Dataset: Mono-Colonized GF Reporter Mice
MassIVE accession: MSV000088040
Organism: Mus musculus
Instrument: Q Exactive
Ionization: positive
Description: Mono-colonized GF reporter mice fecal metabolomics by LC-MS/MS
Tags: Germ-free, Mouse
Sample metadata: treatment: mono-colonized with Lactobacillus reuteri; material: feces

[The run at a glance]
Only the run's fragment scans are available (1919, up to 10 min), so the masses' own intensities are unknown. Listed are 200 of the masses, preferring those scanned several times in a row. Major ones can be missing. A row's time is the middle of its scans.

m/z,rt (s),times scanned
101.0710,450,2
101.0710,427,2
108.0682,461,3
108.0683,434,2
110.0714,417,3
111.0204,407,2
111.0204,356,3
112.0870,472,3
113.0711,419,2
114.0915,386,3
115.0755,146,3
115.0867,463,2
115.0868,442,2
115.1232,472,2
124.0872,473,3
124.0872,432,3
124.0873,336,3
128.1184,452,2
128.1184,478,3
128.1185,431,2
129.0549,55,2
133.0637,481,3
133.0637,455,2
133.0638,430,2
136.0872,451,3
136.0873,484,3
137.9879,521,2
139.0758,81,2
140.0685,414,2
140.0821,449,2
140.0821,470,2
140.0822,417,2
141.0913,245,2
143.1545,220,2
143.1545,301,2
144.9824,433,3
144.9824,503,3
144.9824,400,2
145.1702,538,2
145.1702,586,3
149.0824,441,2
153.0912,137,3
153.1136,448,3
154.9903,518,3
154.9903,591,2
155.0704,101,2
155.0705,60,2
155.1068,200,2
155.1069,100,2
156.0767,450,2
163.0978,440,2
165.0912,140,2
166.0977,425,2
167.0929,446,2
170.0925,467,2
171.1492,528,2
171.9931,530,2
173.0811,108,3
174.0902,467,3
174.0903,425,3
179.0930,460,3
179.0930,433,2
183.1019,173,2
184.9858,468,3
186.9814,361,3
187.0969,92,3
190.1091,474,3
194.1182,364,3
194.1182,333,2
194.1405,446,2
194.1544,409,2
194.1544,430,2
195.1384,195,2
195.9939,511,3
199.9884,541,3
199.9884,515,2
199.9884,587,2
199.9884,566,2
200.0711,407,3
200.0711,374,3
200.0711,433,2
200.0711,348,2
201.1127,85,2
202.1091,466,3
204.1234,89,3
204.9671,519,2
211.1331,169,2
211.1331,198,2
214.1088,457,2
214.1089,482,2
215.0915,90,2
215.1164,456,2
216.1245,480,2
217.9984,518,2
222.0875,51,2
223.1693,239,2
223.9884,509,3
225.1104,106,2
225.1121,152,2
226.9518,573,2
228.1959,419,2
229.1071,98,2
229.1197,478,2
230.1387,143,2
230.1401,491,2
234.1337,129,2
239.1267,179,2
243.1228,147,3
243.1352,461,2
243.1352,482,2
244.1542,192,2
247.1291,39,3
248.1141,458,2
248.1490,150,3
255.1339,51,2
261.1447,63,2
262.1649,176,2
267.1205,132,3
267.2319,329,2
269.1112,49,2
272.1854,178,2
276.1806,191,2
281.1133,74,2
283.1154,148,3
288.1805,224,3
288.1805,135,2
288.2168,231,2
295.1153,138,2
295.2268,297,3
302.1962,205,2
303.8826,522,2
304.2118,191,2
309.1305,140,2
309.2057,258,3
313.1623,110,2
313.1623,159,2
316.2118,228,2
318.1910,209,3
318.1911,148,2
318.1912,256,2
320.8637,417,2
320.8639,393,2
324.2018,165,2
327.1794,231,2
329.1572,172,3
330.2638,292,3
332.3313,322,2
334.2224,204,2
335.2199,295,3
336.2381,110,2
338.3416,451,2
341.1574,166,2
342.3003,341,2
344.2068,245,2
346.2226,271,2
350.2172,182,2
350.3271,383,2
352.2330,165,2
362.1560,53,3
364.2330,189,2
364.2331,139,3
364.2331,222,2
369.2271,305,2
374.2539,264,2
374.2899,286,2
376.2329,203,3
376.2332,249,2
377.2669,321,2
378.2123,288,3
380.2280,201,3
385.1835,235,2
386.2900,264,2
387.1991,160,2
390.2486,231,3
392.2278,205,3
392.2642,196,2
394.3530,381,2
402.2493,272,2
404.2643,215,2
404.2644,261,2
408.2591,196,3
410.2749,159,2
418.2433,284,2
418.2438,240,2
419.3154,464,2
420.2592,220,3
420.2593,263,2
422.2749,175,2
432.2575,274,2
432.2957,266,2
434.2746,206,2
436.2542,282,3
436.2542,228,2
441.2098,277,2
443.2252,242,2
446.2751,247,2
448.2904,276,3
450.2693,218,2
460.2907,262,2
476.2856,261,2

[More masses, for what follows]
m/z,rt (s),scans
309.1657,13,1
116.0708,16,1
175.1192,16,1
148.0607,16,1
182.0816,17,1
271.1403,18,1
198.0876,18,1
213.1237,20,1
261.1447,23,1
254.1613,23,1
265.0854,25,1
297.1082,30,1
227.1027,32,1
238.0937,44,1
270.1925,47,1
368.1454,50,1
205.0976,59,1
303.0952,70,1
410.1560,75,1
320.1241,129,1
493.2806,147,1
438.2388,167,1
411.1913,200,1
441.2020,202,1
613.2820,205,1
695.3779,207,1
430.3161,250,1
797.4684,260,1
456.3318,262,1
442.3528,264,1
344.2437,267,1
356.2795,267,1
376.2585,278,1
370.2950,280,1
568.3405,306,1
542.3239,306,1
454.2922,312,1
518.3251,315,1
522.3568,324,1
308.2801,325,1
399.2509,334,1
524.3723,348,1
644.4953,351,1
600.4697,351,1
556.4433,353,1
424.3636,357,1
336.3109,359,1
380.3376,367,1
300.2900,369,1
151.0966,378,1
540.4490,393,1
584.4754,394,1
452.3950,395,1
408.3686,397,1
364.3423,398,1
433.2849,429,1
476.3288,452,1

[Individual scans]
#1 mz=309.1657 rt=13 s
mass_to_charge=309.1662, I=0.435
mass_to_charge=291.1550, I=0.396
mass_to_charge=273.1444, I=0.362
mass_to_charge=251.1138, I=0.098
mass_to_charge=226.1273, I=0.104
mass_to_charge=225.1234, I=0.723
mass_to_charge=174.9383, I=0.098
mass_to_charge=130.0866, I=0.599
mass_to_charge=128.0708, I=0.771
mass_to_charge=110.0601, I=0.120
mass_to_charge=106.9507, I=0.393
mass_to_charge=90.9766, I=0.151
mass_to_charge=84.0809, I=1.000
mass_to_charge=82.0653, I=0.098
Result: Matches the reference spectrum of fructosyl-lysine. Formula C12H24N2O7, ion [M+H]+, structure O=C(CNCCCCC(N)C(=O)O)C(O)C(O)C(O)CO.
Peaks:
  309.1662 precursor
  291.1550 C12H23N2O6+ loss of H2O
  273.1444 C12H21N2O5+ loss of 2 H2O
  225.1234 C11H17N2O3+
  130.0866 C6H12NO2+
  128.0708 C6H10NO2+
  110.0601 C6H8NO+
  84.0809 C5H10N+
  82.0653 C5H8N+

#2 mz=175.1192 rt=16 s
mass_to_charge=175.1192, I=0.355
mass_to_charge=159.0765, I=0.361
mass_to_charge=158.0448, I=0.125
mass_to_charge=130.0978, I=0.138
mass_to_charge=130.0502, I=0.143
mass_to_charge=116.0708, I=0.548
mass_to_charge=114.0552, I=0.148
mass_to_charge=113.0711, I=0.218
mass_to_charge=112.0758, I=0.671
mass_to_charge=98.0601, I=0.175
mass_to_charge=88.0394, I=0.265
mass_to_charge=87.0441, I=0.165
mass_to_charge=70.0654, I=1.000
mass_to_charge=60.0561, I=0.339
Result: Likely Arginine, NC(N)=NCCCC(N)C(=O)O (C6H14N4O2, [M+H]+). Likely class: Carboxylic acids and derivatives.
Ranked candidates for C6H14N4O2 [M+H]+:
  Arginine, NC(N)=NCCCC(N)C(=O)O 0.87
  none of these 0.13
Peaks:
  175.1192 precursor
  130.0978 C5H12N3O+ loss of CH3NO
  116.0708 C5H10NO2+ loss of CH5N3
  114.0552 C5H8NO2+ loss of CH7N3
  113.0711 C5H9N2O+ loss of CH6N2O
  98.0601 C5H8NO+ loss of CH7N3O
  88.0394 C3H6NO2+ loss of C3H9N3
  87.0441 C4H7O2+ loss of C2H8N4
  70.0654 C4H8N+

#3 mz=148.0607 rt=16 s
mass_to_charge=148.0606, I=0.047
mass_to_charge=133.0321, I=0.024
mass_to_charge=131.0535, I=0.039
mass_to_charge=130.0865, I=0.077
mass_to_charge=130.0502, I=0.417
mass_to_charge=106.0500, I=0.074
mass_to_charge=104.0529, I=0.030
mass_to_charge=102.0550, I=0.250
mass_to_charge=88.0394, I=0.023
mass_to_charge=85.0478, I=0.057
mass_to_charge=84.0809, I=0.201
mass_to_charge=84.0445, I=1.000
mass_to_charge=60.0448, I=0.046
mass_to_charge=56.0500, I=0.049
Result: [M+H]+, C5H9NO4, C(CC(N)C(=O)O)C(=O)O, glutamic acid [level 2] Regioisomers cannot be ruled out by MS2. Class: Carboxylic acids and derivatives.
Peaks:
  148.0606 precursor
  130.0502 C5H8NO3+ loss of H2O
  102.0550 C4H8NO2+ loss of CH2O2
  84.0445 C4H6NO+ loss of CH2O2 + H2O
  56.0500 C3H6N+ loss of C2H4O4

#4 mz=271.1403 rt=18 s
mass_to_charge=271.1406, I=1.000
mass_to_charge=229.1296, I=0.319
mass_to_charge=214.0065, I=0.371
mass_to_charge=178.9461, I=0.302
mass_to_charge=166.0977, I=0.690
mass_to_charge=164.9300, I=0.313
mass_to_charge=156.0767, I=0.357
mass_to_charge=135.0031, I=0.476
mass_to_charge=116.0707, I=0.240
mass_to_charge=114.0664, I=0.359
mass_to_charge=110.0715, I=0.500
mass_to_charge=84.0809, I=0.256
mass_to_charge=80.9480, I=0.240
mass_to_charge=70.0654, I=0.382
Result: [M+H]+ of C11H18N4O4; best candidate, uncertain: CC(=O)NC(CCCNc1nc(O)c(C)[nH]1)C(=O)O. Likely class: Carboxylic acids and derivatives.
Ranked candidates for C11H18N4O4 [M+H]+:
  CC(=O)NC(CCCNc1nc(O)c(C)[nH]1)C(=O)O 0.55
  none of these 0.45
Peaks:
  271.1406 precursor
  229.1296 C9H17N4O3+ loss of C2H2O
  166.0977 C8H12N3O+
  156.0767 C6H10N3O2+
  116.0707 C5H10NO2+
  114.0664 C4H8N3O+
  110.0715 C5H8N3+
  84.0809 C5H10N+
  70.0654 C4H8N+

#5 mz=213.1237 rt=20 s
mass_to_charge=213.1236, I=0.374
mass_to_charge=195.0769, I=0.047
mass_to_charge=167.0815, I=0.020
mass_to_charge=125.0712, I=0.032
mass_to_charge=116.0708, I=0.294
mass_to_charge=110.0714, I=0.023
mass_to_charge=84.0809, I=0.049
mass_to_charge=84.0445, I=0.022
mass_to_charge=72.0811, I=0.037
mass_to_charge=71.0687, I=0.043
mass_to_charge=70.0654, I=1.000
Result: [M+H]+ of C10H16N2O3; probably Pro-Pro, O=C(O)C1CCCN1C(=O)C1CCCN1 or a near isomer. Likely class: Carboxylic acids and derivatives.
Peaks:
  213.1236 precursor
  116.0708 C5H10NO2+ loss of C5H7NO
  84.0809 C5H10N+
  70.0654 C4H8N+

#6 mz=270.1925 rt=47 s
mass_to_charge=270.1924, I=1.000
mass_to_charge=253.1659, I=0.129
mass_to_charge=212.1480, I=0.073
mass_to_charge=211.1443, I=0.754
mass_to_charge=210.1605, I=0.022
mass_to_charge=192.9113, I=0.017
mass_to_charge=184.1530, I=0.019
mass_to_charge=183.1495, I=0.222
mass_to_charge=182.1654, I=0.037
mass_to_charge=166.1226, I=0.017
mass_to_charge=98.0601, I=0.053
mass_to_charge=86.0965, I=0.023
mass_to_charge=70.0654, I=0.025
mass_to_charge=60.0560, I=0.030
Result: [M+H]+ of C12H23N5O2; a weak lead is cyclo(L-Leu-Arg), CC(C)CC1NC(=O)C(CCCNC(=N)N)NC1=O or something close to it. Likely class: Carboxylic acids and derivatives.
Ranked candidates for C12H23N5O2 [M+H]+:
  cyclo(L-Leu-Arg), CC(C)CC1NC(=O)C(CCCNC(=N)N)NC1=O 0.36
  CCC(C)C1NC(=O)C(CCCNC(=N)N)NC1=O (in silico) 0.08
  none of these 0.56
Peaks:
  270.1924 precursor
  253.1659 C12H21N4O2+ loss of NH3
  211.1443 C11H19N2O2+ loss of CH5N3
  183.1495 C10H19N2O+ loss of C2H5N3O
  182.1654 C10H20N3+ loss of C2H4N2O2
  98.0601 C5H8NO+

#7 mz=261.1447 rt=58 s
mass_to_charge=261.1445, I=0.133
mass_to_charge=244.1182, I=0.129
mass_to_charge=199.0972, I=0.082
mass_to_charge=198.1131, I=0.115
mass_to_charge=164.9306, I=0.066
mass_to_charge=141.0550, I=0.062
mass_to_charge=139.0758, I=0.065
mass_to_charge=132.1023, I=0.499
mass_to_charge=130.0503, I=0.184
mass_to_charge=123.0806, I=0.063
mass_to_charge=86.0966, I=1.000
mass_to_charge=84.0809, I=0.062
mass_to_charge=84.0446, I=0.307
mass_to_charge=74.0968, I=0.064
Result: Tentative: gamma-Glutamylleucine (C11H20N2O5, [M+H]+), OC(CCC(N)C(=O)O)=NC(CC(C)C)C(=O)O, or a close isomer. (Organic acids and derivatives > Carboxylic acids and derivatives).
Peaks:
  261.1445 precursor
  244.1182 C11H18NO5+ loss of NH3
  198.1131 C10H16NO3+ loss of CH5NO2
  132.1023 C6H14NO2+
  130.0503 C5H8NO3+
  86.0966 C5H12N+
  84.0446 C4H6NO+

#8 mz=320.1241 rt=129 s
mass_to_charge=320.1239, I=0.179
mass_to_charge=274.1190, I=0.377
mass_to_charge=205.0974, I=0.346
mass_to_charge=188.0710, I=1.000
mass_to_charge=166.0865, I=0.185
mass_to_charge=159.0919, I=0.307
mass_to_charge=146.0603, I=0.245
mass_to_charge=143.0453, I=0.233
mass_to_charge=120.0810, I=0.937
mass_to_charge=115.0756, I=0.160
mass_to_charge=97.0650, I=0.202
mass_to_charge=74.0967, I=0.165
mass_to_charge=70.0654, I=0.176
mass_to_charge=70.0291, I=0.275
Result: [M+H]+ of C15H17N3O5; a weak lead is aspartyltryptophan, NC(CC(=O)O)C(=O)NC(Cc1c[nH]c2ccccc12)C(=O)O or something close to it.
Ranked candidates for C15H17N3O5 [M+H]+:
  aspartyltryptophan, NC(CC(=O)O)C(=O)NC(Cc1c[nH]c2ccccc12)C(=O)O 0.34
  NC(CC(=O)NC(Cc1c[nH]c2ccccc12)C(=O)O)C(=O)O 0.03
  none of these 0.63
Peaks:
  320.1239 precursor
  274.1190 C14H16N3O3+ loss of CH2O2
  205.0974 C11H13N2O2+
  188.0710 C11H10NO2+
  166.0865 C9H12NO2+
  159.0919 C10H11N2+
  146.0603 C9H8NO+
  143.0453 C5H7N2O3+
  120.0810 C8H10N+
  115.0756 C6H11O2+
  97.0650 C6H9O+
  74.0967 C4H12N+
  70.0654 C4H8N+
  70.0291 C3H4NO+

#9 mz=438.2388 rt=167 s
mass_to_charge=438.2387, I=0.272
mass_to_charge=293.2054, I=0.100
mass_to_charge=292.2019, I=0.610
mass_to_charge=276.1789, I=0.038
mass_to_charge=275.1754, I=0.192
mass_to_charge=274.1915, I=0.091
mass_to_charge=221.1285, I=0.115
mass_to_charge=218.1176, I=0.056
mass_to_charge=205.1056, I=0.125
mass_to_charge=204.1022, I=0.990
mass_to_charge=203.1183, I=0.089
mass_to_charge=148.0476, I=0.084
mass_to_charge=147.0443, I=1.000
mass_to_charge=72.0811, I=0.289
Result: Neutral formula C25H31N3O4 ([M+H]+); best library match Dicoumaroyl Spermidine, SMILES C(=O)(C=Cc1ccc(O)cc1)NCCCCNCCCNC(=O)C=Cc1ccc(O)cc1. (Benzene and substituted derivatives).
Peaks:
  438.2387 precursor
  292.2019 C16H26N3O2+
  275.1754 C16H23N2O2+
  274.1915 C16H24N3O+
  221.1285 C12H17N2O2+
  204.1022 C12H14NO2+
  203.1183 C12H15N2O+
  147.0443 C9H7O2+ coumaroyl acylium
  72.0811 C4H10N+

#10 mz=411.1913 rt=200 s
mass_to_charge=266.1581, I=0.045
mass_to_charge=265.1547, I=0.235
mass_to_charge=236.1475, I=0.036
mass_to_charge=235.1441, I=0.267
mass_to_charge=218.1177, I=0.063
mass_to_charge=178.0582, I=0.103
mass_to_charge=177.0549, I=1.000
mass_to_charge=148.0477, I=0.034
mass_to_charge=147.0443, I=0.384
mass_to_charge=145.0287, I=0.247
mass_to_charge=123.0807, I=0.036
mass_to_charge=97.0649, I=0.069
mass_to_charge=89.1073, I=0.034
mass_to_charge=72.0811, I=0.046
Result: Likely COc1cc(C=CC(=O)NCCCCNC(=O)C=Cc2ccc(O)cc2)ccc1O (C23H26N2O5, [M+H]+). Likely class: Cinnamic acids and derivatives.
Ranked candidates for C23H26N2O5 [M+H]+:
  COc1cc(C=CC(=O)NCCCCNC(=O)C=Cc2ccc(O)cc2)ccc1O 0.71
  Coumaroyl feruloylputrescine, COc1cc(C=CC(=O)N(CCCCN)C(=O)C=Cc2ccc(O)cc2)ccc1O 0.04
  none of these 0.25
Peaks:
  265.1547 C14H21N2O3+
  235.1441 C13H19N2O2+
  218.1177 C13H16NO2+
  177.0549 C10H9O3+ feruloyl acylium
  147.0443 C9H7O2+ coumaroyl acylium
  145.0287 C9H5O2+
  97.0649 C6H9O+
  72.0811 C4H10N+

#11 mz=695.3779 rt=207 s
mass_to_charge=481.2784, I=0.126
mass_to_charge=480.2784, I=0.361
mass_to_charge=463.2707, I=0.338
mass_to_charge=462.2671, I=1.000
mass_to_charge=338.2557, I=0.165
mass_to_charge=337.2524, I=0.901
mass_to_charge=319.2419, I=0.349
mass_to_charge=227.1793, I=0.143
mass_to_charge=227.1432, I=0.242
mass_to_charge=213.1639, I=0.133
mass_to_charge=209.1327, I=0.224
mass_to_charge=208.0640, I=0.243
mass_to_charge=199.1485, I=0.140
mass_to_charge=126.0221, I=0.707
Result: [M+NH4]+ of C32H55NO12S; a weak lead is CC(CCC(=O)NCCS(=O)(=O)O)C1CCC2C3C(O)CC4CC(OC5OC(CO)C(O)C(O)C5O)CCC4(C)C3CC(O)C12C or something close to it.
Ranked candidates for C32H55NO12S [M+NH4]+:
  CC(CCC(=O)NCCS(=O)(=O)O)C1CCC2C3C(O)CC4CC(OC5OC(CO)C(O)C(O)C5O)CCC4(C)C3CC(O)C12C 0.16
  none of these 0.84
Peaks:
  227.1793 C17H23+
  227.1432 C16H19O+
  213.1639 C16H21+
  208.0640 C7H14NO4S+
  199.1485 C15H19+
  126.0221 C2H8NO3S+

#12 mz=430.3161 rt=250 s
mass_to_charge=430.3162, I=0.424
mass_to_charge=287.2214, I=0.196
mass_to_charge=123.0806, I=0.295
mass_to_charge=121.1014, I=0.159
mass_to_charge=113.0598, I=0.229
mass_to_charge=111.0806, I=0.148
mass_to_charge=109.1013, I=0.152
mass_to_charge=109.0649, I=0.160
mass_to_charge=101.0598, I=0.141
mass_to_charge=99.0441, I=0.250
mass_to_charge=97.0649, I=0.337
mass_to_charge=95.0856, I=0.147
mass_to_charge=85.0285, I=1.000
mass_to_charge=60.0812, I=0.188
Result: acylcarnitine; CAR 16:1;O2; C23H43NO6; [M+H]+.
Peaks:
  430.3162 precursor
  287.2214 C16H31O4+
  113.0598 C6H9O2+
  111.0806 C7H11O+
  109.1013 C8H13+
  109.0649 C7H9O+
  101.0598 C5H9O2+
  99.0441 C5H7O2+
  97.0649 C6H9O+
  95.0856 C7H11+
  85.0285 C4H5O2+
  60.0812 C3H10N+

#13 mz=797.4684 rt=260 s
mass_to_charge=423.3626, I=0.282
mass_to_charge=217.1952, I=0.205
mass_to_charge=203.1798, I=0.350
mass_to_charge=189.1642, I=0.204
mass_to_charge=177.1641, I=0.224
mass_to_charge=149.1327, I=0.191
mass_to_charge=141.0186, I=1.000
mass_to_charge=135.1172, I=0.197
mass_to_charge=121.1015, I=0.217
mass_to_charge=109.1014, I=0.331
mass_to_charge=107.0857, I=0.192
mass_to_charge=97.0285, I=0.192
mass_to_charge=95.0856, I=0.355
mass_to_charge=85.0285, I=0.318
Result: [M+H]+ of C42H68O14; a weak lead is Soyasaponin III, CC1(C)CC(O)C2(C)CCC3(C)C(=CCC4C5(C)CCC(OC6OC(C(=O)O)C(O)C(O)C6OC6OC(CO)C(O)C(O)C6O)C(C)(CO)C5CCC43C)C2C1 or something close to it.
Ranked candidates for C42H68O14 [M+H]+:
  Soyasaponin III, CC1(C)CC(O)C2(C)CCC3(C)C(=CCC4C5(C)CCC(OC6OC(C(=O)O)C(O)C(O)C6OC6OC(CO)C(O)C(O)C6O)C(C)(CO)C5CCC43C)C2C1 0.29
  none of these 0.71
Peaks:
  423.3626 C30H47O+
  217.1952 C16H25+
  203.1798 C15H23+
  189.1642 C14H21+
  177.1641 C13H21+
  149.1327 C11H17+
  141.0186 C6H5O4+
  135.1172 C10H15+
  109.1014 C8H13+
  107.0857 C8H11+
  97.0285 C5H5O2+
  95.0856 C7H11+
  85.0285 C4H5O2+

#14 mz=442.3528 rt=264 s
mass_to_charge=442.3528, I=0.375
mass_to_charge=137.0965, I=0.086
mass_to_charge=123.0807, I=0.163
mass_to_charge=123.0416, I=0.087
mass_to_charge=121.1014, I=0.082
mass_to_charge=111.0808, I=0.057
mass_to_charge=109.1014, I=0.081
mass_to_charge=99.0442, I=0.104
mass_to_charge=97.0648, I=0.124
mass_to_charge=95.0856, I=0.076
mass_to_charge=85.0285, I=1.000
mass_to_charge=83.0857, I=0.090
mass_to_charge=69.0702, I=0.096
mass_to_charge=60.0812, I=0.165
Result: Level 3: CAR 18:1;O | C25H47NO5 | [M+H]+. The places of the oxygens and of any double bond are not determined.
Peaks:
  442.3528 precursor
  137.0965 C9H13O+
  111.0808 C7H11O+
  109.1014 C8H13+
  99.0442 C5H7O2+
  97.0648 C6H9O+
  95.0856 C7H11+
  85.0285 C4H5O2+
  83.0857 C6H11+
  69.0702 C5H9+
  60.0812 C3H10N+

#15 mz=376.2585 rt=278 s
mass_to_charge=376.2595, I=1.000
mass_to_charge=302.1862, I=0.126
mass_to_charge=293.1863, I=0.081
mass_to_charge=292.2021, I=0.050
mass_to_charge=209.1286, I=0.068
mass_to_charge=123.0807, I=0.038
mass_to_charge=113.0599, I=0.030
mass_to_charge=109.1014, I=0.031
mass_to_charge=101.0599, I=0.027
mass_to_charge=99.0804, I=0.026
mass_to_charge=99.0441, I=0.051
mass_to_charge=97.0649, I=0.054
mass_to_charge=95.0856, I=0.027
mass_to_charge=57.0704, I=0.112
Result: Likely CC(C)(C)C(=O)Nc1cc(NC(=O)C(C)(C)C)cc(NC(=O)C(C)(C)C)c1 (C21H33N3O3, [M+H]+).
Ranked candidates for C21H33N3O3 [M+H]+:
  CC(C)(C)C(=O)Nc1cc(NC(=O)C(C)(C)C)cc(NC(=O)C(C)(C)C)c1 0.72
  none of these 0.28
Peaks:
  376.2595 precursor
  302.1862 C17H24N3O2+ loss of C4H10O
  293.1863 C16H25N2O3+ loss of C5H9N
  292.2021 C16H26N3O2+ loss of C5H8O
  209.1286 C11H17N2O2+
  113.0599 C6H9O2+
  109.1014 C8H13+
  101.0599 C5H9O2+
  99.0804 C6H11O+
  99.0441 C5H7O2+
  97.0649 C6H9O+
  95.0856 C7H11+
  57.0704 C4H9+

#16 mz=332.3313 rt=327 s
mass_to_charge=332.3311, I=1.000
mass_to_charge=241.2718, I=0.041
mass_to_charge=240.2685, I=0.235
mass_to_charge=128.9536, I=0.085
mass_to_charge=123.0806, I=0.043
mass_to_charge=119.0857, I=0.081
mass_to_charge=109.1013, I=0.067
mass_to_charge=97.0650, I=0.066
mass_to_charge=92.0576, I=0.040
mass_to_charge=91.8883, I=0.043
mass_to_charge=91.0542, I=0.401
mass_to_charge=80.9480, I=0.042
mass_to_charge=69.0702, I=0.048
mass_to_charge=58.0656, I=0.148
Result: [M]+ of C23H42N; a weak lead is Benzyl-dimethyl-tetradecylammonium, CCCCCCCCCCCCCC[N+](C)(C)Cc1ccccc1 or something close to it. Likely class: Benzene and substituted derivatives.
Peaks:
  332.3311 precursor
  240.2685 C16H34N+ loss of C7H8
  119.0857 C9H11+
  109.1013 C8H13+
  91.0542 C7H7+
  69.0702 C5H9+
  58.0656 C3H8N+

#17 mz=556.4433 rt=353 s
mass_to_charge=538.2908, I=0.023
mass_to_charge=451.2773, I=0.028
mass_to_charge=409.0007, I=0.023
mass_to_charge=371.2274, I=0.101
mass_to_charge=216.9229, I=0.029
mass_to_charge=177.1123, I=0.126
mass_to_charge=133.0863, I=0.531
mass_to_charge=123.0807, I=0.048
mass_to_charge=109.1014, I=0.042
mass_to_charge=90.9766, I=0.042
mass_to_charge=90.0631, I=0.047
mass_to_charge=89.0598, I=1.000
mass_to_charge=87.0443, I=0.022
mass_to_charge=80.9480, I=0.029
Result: [M+NH4]+ of C28H58O9; probably Octaethylene glycol monododecyl ether, CCCCCCCCCCCCOCCOCCOCCOCCOCCOCCOCCOCCO or a near isomer.
Peaks:
  371.2274 C16H35O9+
  177.1123 C8H17O4+
  133.0863 C6H13O3+
  109.1014 C8H13+
  89.0598 C4H9O2+

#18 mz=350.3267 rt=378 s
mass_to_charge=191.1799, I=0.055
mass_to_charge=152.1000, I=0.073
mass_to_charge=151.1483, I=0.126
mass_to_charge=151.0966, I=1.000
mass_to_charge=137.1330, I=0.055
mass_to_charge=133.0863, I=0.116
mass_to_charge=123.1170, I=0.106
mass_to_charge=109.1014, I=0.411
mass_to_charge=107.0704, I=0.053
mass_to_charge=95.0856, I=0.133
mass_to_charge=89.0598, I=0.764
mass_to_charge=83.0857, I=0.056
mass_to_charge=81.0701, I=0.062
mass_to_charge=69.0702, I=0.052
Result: [M+NH4]+ of C19H40O4; a weak lead is 2-[2-(2-tridecoxyethoxy)ethoxy]ethanol, CCCCCCCCCCCCCOCCOCCOCCO or something close to it. Likely class: Organooxygen compounds.
Ranked candidates for C19H40O4 [M+NH4]+:
  2-[2-(2-tridecoxyethoxy)ethoxy]ethanol, CCCCCCCCCCCCCOCCOCCOCCO 0.38
  2-[2-(2-tridecan-2-yloxyethoxy)ethoxy]ethanol, CCCCCCCCCCCC(C)OCCOCCOCCO 0.05
  2-[2-[2-(11-methyldodecoxy)ethoxy]ethoxy]ethanol, CC(C)CCCCCCCCCCOCCOCCOCCO 0.04
  none of these 0.53
Peaks:
  191.1799 C14H23+
  151.1483 C11H19+
  151.0966 C6H15O4+
  137.1330 C10H17+
  123.1170 C9H15+
  109.1014 C8H13+
  107.0704 C4H11O3+
  95.0856 C7H11+
  83.0857 C6H11+
  81.0701 C6H9+
  69.0702 C5H9+

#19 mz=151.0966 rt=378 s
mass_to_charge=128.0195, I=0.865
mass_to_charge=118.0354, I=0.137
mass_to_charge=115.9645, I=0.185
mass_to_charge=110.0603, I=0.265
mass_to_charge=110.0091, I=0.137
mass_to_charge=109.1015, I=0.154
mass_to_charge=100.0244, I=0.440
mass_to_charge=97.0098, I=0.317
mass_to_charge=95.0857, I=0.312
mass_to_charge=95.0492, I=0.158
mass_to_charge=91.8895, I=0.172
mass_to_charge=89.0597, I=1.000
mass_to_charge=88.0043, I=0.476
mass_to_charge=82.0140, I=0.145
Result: Likely Triethylene glycol, OCCOCCOCCO (C6H14O4, [M+H]+). Some main peaks are unassigned, so the spectrum may be mixed.

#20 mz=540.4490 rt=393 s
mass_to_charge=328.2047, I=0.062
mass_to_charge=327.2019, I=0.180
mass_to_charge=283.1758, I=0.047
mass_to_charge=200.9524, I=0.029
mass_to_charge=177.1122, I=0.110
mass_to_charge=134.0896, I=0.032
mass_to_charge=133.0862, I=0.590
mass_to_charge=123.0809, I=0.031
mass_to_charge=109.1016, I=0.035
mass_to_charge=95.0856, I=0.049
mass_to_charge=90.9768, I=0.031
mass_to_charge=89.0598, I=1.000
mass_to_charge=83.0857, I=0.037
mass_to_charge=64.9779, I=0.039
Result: [M+NH4]+ of C28H58O8; a weak lead is CCCCCCCCCCCCCCOCCOCCOCCOCCOCCOCCOCCO or something close to it. Likely class: Organooxygen compounds.
Peaks:
  327.2019 C14H31O8+
  283.1758 C12H27O7+
  95.0856 C7H11+

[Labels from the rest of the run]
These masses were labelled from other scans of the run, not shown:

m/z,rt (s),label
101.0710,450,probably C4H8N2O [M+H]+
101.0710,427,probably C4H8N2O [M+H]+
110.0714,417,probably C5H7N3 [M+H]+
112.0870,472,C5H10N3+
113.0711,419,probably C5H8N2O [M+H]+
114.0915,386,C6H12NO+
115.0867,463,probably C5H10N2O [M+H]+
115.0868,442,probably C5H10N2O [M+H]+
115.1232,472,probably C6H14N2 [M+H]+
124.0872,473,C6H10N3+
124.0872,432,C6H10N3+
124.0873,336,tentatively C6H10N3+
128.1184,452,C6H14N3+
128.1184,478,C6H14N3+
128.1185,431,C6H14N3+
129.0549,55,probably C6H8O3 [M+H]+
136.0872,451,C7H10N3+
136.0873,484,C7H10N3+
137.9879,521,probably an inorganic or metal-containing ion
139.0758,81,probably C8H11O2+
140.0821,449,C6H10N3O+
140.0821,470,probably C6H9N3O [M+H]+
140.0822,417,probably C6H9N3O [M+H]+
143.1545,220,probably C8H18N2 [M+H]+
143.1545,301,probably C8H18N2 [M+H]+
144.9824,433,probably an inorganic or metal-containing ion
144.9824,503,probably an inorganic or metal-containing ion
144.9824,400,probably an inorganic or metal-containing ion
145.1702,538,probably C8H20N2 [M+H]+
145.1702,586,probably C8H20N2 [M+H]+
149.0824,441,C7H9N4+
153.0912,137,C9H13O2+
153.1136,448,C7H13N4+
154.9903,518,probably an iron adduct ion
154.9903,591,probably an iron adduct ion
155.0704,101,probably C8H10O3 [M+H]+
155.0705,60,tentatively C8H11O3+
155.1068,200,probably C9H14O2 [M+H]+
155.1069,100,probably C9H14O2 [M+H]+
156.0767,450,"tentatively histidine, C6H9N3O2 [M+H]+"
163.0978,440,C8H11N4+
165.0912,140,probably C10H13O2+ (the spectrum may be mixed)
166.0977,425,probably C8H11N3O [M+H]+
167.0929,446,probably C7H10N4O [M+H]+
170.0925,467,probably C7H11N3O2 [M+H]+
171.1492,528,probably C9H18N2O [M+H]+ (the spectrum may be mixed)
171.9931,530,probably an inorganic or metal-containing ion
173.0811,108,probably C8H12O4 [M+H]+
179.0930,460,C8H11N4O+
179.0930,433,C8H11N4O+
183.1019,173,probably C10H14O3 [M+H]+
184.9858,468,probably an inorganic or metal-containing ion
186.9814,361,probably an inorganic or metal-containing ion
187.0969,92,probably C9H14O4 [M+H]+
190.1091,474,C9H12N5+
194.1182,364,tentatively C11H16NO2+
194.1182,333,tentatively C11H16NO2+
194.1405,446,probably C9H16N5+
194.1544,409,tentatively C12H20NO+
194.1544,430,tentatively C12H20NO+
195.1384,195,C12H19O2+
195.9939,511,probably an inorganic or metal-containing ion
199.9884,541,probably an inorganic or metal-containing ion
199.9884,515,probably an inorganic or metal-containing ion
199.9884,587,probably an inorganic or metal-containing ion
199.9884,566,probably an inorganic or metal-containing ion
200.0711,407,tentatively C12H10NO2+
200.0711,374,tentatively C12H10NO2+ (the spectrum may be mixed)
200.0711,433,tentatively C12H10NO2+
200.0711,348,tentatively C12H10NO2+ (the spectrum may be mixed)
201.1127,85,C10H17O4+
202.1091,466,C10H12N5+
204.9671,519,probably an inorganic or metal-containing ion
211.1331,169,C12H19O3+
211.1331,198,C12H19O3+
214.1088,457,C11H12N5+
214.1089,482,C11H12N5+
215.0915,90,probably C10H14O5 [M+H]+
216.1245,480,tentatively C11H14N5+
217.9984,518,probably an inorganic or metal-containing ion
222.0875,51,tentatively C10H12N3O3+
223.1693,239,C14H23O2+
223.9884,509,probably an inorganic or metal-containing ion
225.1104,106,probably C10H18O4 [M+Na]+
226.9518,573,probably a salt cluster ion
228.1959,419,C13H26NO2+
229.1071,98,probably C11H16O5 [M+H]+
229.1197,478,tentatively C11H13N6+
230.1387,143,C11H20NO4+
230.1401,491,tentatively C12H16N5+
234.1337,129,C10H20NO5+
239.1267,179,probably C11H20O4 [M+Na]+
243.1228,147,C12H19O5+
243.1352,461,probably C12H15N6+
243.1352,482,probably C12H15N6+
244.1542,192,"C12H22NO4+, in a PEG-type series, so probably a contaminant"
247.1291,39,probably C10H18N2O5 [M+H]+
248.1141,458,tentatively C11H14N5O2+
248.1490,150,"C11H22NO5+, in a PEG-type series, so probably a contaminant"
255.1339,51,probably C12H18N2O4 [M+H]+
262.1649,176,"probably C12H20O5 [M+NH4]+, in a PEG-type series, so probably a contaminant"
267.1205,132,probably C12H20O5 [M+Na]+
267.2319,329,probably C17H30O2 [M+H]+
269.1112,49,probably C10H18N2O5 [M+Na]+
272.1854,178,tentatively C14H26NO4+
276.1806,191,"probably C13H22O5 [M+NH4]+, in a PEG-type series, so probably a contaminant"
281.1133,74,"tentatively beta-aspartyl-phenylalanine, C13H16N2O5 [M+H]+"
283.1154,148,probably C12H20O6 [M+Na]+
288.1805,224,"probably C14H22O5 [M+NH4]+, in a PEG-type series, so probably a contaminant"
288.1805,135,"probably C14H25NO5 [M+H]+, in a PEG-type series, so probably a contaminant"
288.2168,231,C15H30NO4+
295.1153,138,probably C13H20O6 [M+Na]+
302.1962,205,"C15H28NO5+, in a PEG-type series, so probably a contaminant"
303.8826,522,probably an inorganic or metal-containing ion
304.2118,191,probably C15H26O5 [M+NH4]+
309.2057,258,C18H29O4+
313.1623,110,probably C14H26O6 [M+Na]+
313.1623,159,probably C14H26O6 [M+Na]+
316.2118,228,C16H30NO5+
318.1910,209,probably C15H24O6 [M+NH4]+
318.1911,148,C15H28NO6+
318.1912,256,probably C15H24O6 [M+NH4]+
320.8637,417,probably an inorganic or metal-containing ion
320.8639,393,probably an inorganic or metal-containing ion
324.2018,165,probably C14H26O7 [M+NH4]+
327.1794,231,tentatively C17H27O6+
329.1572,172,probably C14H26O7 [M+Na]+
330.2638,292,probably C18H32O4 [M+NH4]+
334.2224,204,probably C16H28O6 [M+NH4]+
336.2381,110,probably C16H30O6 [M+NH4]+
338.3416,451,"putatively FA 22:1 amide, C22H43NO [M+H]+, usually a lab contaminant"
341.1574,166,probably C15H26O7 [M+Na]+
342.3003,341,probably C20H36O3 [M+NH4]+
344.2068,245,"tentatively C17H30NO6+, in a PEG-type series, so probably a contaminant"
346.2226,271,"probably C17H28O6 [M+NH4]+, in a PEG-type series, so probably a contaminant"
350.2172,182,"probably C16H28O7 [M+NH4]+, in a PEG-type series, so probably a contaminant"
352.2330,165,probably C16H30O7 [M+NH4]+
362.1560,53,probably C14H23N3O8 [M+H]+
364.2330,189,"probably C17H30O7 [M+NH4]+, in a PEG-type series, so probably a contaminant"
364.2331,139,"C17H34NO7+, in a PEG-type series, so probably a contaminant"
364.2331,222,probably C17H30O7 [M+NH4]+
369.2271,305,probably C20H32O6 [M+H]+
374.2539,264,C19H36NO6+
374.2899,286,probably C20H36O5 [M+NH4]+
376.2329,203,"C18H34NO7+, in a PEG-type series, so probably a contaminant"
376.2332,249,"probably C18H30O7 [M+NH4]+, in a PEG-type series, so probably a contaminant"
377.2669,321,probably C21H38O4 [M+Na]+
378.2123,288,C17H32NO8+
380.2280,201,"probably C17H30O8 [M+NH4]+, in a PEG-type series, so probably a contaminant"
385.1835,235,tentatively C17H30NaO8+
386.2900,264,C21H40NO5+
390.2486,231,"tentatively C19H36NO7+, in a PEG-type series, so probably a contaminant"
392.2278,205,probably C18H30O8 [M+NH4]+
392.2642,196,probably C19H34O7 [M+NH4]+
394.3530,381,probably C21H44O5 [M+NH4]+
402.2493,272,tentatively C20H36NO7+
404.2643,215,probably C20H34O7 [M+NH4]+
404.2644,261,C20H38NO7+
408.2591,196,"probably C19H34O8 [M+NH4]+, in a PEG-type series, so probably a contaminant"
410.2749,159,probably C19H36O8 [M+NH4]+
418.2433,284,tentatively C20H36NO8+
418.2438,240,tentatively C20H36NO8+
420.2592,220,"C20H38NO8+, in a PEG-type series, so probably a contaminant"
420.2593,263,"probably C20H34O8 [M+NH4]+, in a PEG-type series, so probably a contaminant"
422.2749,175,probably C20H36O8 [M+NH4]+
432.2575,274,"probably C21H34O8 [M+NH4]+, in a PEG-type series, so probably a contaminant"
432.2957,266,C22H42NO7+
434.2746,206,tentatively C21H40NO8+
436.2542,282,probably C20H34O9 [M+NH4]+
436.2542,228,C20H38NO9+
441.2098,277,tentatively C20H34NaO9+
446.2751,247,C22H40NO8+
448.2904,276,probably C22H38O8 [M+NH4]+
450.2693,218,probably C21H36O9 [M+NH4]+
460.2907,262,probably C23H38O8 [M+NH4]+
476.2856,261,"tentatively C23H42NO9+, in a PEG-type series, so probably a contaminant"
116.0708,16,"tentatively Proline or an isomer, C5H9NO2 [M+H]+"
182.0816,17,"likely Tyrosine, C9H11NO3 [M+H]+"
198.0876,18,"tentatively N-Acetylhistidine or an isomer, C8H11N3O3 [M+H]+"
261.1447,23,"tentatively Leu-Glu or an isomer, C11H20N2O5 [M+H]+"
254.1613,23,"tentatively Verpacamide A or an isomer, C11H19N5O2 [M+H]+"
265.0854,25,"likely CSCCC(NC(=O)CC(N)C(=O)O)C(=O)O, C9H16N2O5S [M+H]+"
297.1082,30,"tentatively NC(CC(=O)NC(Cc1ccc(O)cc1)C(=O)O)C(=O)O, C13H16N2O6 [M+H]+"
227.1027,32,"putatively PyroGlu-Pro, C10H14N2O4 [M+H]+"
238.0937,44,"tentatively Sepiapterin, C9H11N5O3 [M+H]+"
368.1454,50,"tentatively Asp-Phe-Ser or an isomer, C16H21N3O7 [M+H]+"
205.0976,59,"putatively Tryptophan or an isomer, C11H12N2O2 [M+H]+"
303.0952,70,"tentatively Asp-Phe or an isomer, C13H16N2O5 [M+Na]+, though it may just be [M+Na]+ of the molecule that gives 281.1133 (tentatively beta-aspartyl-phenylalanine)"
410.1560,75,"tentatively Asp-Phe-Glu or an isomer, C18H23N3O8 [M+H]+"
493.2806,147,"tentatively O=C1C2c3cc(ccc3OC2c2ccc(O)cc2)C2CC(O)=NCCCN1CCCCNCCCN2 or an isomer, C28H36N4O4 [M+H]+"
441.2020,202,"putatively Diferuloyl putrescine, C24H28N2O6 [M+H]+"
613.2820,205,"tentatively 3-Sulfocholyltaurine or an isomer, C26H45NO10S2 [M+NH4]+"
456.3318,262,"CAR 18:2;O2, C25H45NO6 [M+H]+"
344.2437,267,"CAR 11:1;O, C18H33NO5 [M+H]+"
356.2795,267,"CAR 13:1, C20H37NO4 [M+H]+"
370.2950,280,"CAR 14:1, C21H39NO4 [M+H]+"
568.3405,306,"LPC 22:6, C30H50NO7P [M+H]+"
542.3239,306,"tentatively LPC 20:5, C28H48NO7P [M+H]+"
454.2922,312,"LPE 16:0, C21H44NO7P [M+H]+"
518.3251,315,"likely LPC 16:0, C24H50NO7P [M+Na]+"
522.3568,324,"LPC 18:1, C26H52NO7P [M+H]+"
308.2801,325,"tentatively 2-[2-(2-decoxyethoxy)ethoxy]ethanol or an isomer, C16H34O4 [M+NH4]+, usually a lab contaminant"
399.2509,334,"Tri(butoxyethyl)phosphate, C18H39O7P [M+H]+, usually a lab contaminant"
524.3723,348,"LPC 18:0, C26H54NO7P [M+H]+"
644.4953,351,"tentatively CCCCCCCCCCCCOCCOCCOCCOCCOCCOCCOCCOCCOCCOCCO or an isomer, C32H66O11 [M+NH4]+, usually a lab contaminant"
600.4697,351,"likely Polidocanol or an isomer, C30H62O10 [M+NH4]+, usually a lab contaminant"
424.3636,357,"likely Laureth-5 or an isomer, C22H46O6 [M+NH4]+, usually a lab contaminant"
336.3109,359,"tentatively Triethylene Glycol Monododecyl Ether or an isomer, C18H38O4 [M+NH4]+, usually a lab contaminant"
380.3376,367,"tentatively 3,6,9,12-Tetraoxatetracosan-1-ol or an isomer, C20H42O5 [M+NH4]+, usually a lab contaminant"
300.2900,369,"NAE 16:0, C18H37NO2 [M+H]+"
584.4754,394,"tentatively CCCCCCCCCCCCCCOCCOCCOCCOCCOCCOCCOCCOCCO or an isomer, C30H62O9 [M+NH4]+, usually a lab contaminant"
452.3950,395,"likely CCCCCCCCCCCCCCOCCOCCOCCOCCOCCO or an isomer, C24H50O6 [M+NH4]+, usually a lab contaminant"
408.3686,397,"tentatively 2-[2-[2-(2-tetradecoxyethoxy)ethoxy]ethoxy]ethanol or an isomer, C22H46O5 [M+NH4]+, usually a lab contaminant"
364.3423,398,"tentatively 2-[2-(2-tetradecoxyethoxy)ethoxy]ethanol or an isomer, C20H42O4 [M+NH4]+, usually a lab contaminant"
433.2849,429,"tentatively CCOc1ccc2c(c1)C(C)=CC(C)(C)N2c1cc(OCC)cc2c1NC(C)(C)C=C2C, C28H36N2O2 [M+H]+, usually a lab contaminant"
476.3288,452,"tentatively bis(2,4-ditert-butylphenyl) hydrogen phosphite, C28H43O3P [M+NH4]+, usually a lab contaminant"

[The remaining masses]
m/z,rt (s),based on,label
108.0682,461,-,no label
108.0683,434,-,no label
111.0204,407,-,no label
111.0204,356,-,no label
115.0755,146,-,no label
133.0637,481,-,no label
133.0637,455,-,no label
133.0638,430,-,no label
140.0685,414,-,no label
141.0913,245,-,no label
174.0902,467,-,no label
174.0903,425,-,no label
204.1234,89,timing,probably [M+NH4]+ of the molecule that gives 187.0969 (C9H14O4)
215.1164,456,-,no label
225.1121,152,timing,probably [M+H-2H2O]+ of the molecule that gives 283.1154 (C12H20O6)
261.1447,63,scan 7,"tentatively gamma-Glutamylleucine or an isomer, C11H20N2O5 [M+H]+"
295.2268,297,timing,probably [M+H-H2O]+ of the molecule that gives 330.2638 (C18H32O4)
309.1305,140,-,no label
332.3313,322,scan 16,"tentatively Benzyl-dimethyl-tetradecylammonium or an isomer, C23H42N [M]+, usually a lab contaminant"
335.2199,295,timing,probably [M+Na]+ of the molecule that gives 330.2638 (C18H32O4)
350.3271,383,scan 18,"tentatively 2-[2-(2-tridecoxyethoxy)ethoxy]ethanol or an isomer, C19H40O4 [M+NH4]+, usually a lab contaminant"
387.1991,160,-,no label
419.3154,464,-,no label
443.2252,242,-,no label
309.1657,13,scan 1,"putatively fructosyl-lysine, C12H24N2O7 [M+H]+"
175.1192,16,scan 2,"likely Arginine, C6H14N4O2 [M+H]+"
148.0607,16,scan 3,"putatively glutamic acid, C5H9NO4 [M+H]+"
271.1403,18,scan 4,"tentatively CC(=O)NC(CCCNc1nc(O)c(C)[nH]1)C(=O)O, C11H18N4O4 [M+H]+"
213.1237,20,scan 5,"likely Pro-Pro or an isomer, C10H16N2O3 [M+H]+"
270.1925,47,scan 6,"tentatively cyclo(L-Leu-Arg) or an isomer, C12H23N5O2 [M+H]+"
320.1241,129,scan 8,"tentatively aspartyltryptophan or an isomer, C15H17N3O5 [M+H]+"
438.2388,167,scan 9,"putatively Dicoumaroyl Spermidine, C25H31N3O4 [M+H]+"
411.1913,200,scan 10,"likely COc1cc(C=CC(=O)NCCCCNC(=O)C=Cc2ccc(O)cc2)ccc1O, C23H26N2O5 [M+H]+"
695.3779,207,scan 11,"tentatively CC(CCC(=O)NCCS(=O)(=O)O)C1CCC2C3C(O)CC4CC(OC5OC(CO)C(O)C(O)C5O)CCC4(C)C3CC(O)C12C or an isomer, C32H55NO12S [M+NH4]+"
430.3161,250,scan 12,"CAR 16:1;O2, C23H43NO6 [M+H]+"
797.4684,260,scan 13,"tentatively Soyasaponin III or an isomer, C42H68O14 [M+H]+"
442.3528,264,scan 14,"CAR 18:1;O, C25H47NO5 [M+H]+"
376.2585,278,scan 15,"likely CC(C)(C)C(=O)Nc1cc(NC(=O)C(C)(C)C)cc(NC(=O)C(C)(C)C)c1, C21H33N3O3 [M+H]+, usually a lab contaminant"
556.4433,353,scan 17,"likely Octaethylene glycol monododecyl ether or an isomer, C28H58O9 [M+NH4]+, usually a lab contaminant"
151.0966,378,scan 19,"likely Triethylene glycol, C6H14O4 [M+H]+ (the spectrum may be mixed), usually a lab contaminant"
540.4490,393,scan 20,"tentatively CCCCCCCCCCCCCCOCCOCCOCCOCCOCCOCCOCCO or an isomer, C28H58O8 [M+NH4]+, usually a lab contaminant"

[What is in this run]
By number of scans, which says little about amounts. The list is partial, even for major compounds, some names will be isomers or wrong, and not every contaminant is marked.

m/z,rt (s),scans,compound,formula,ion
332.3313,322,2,"tentatively Benzyl-dimethyl-tetradecylammonium or an isomer, usually a lab contaminant",C23H42N,[M]+
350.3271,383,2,"tentatively 2-[2-(2-tridecoxyethoxy)ethoxy]ethanol or an isomer, usually a lab contaminant",C19H40O4,[M+NH4]+
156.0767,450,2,tentatively histidine,C6H9N3O2,[M+H]+
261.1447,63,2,tentatively gamma-Glutamylleucine or an isomer,C11H20N2O5,[M+H]+
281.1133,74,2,tentatively beta-aspartyl-phenylalanine,C13H16N2O5,[M+H]+
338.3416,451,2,"putatively FA 22:1 amide, usually a lab contaminant",C22H43NO,[M+H]+
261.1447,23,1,tentatively Leu-Glu or an isomer,C11H20N2O5,[M+H]+
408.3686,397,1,"tentatively 2-[2-[2-(2-tetradecoxyethoxy)ethoxy]ethoxy]ethanol or an isomer, usually a lab contaminant",C22H46O5,[M+NH4]+
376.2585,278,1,"likely CC(C)(C)C(=O)Nc1cc(NC(=O)C(C)(C)C)cc(NC(=O)C(C)(C)C)c1, usually a lab contaminant",C21H33N3O3,[M+H]+
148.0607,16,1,putatively glutamic acid,C5H9NO4,[M+H]+
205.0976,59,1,putatively Tryptophan or an isomer,C11H12N2O2,[M+H]+
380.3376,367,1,"tentatively 3,6,9,12-Tetraoxatetracosan-1-ol or an isomer, usually a lab contaminant",C20H42O5,[M+NH4]+
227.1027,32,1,putatively PyroGlu-Pro,C10H14N2O4,[M+H]+
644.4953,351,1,"tentatively CCCCCCCCCCCCOCCOCCOCCOCCOCCOCCOCCOCCOCCOCCO or an isomer, usually a lab contaminant",C32H66O11,[M+NH4]+
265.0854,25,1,likely CSCCC(NC(=O)CC(N)C(=O)O)C(=O)O,C9H16N2O5S,[M+H]+
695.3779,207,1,tentatively CC(CCC(=O)NCCS(=O)(=O)O)C1CCC2C3C(O)CC4CC(OC5OC(CO)C(O)C(O)C5O)CCC4(C)C3CC(O)C12C or an isomer,C32H55NO12S,[M+NH4]+
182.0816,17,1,likely Tyrosine,C9H11NO3,[M+H]+
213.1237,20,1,likely Pro-Pro or an isomer,C10H16N2O3,[M+H]+
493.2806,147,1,tentatively O=C1C2c3cc(ccc3OC2c2ccc(O)cc2)C2CC(O)=NCCCN1CCCCNCCCN2 or an isomer,C28H36N4O4,[M+H]+
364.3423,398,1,"tentatively 2-[2-(2-tetradecoxyethoxy)ethoxy]ethanol or an isomer, usually a lab contaminant",C20H42O4,[M+NH4]+
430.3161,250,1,CAR 16:1;O2,C23H43NO6,[M+H]+
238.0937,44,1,tentatively Sepiapterin,C9H11N5O3,[M+H]+
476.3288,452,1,"tentatively bis(2,4-ditert-butylphenyl) hydrogen phosphite, usually a lab contaminant",C28H43O3P,[M+NH4]+
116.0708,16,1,tentatively Proline or an isomer,C5H9NO2,[M+H]+
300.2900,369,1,NAE 16:0,C18H37NO2,[M+H]+
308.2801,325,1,"tentatively 2-[2-(2-decoxyethoxy)ethoxy]ethanol or an isomer, usually a lab contaminant",C16H34O4,[M+NH4]+
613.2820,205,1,tentatively 3-Sulfocholyltaurine or an isomer,C26H45NO10S2,[M+NH4]+
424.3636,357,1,"likely Laureth-5 or an isomer, usually a lab contaminant",C22H46O6,[M+NH4]+
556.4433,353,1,"likely Octaethylene glycol monododecyl ether or an isomer, usually a lab contaminant",C28H58O9,[M+NH4]+
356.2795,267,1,CAR 13:1,C20H37NO4,[M+H]+
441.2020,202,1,putatively Diferuloyl putrescine,C24H28N2O6,[M+H]+
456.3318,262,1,CAR 18:2;O2,C25H45NO6,[M+H]+
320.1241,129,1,tentatively aspartyltryptophan or an isomer,C15H17N3O5,[M+H]+
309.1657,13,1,putatively fructosyl-lysine,C12H24N2O7,[M+H]+
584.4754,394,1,"tentatively CCCCCCCCCCCCCCOCCOCCOCCOCCOCCOCCOCCOCCO or an isomer, usually a lab contaminant",C30H62O9,[M+NH4]+
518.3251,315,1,likely LPC 16:0,C24H50NO7P,[M+Na]+
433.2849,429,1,"tentatively CCOc1ccc2c(c1)C(C)=CC(C)(C)N2c1cc(OCC)cc2c1NC(C)(C)C=C2C, usually a lab contaminant",C28H36N2O2,[M+H]+
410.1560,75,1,tentatively Asp-Phe-Glu or an isomer,C18H23N3O8,[M+H]+
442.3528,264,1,CAR 18:1;O,C25H47NO5,[M+H]+
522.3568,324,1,LPC 18:1,C26H52NO7P,[M+H]+
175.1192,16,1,likely Arginine,C6H14N4O2,[M+H]+
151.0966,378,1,"likely Triethylene glycol (the spectrum may be mixed), usually a lab contaminant",C6H14O4,[M+H]+
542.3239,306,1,tentatively LPC 20:5,C28H48NO7P,[M+H]+
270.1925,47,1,tentatively cyclo(L-Leu-Arg) or an isomer,C12H23N5O2,[M+H]+
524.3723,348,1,LPC 18:0,C26H54NO7P,[M+H]+
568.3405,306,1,LPC 22:6,C30H50NO7P,[M+H]+
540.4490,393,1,"tentatively CCCCCCCCCCCCCCOCCOCCOCCOCCOCCOCCOCCO or an isomer, usually a lab contaminant",C28H58O8,[M+NH4]+
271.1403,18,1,tentatively CC(=O)NC(CCCNc1nc(O)c(C)[nH]1)C(=O)O,C11H18N4O4,[M+H]+
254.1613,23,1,tentatively Verpacamide A or an isomer,C11H19N5O2,[M+H]+
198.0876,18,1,tentatively N-Acetylhistidine or an isomer,C8H11N3O3,[M+H]+
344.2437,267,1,CAR 11:1;O,C18H33NO5,[M+H]+
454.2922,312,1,LPE 16:0,C21H44NO7P,[M+H]+
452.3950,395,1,"likely CCCCCCCCCCCCCCOCCOCCOCCOCCOCCO or an isomer, usually a lab contaminant",C24H50O6,[M+NH4]+
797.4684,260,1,tentatively Soyasaponin III or an isomer,C42H68O14,[M+H]+
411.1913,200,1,likely COc1cc(C=CC(=O)NCCCCNC(=O)C=Cc2ccc(O)cc2)ccc1O,C23H26N2O5,[M+H]+
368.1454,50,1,tentatively Asp-Phe-Ser or an isomer,C16H21N3O7,[M+H]+
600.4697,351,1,"likely Polidocanol or an isomer, usually a lab contaminant",C30H62O10,[M+NH4]+
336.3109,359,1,"tentatively Triethylene Glycol Monododecyl Ether or an isomer, usually a lab contaminant",C18H38O4,[M+NH4]+
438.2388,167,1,putatively Dicoumaroyl Spermidine,C25H31N3O4,[M+H]+
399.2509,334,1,"Tri(butoxyethyl)phosphate, usually a lab contaminant",C18H39O7P,[M+H]+
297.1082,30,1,tentatively NC(CC(=O)NC(Cc1ccc(O)cc1)C(=O)O)C(=O)O,C13H16N2O6,[M+H]+
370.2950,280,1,CAR 14:1,C21H39NO4,[M+H]+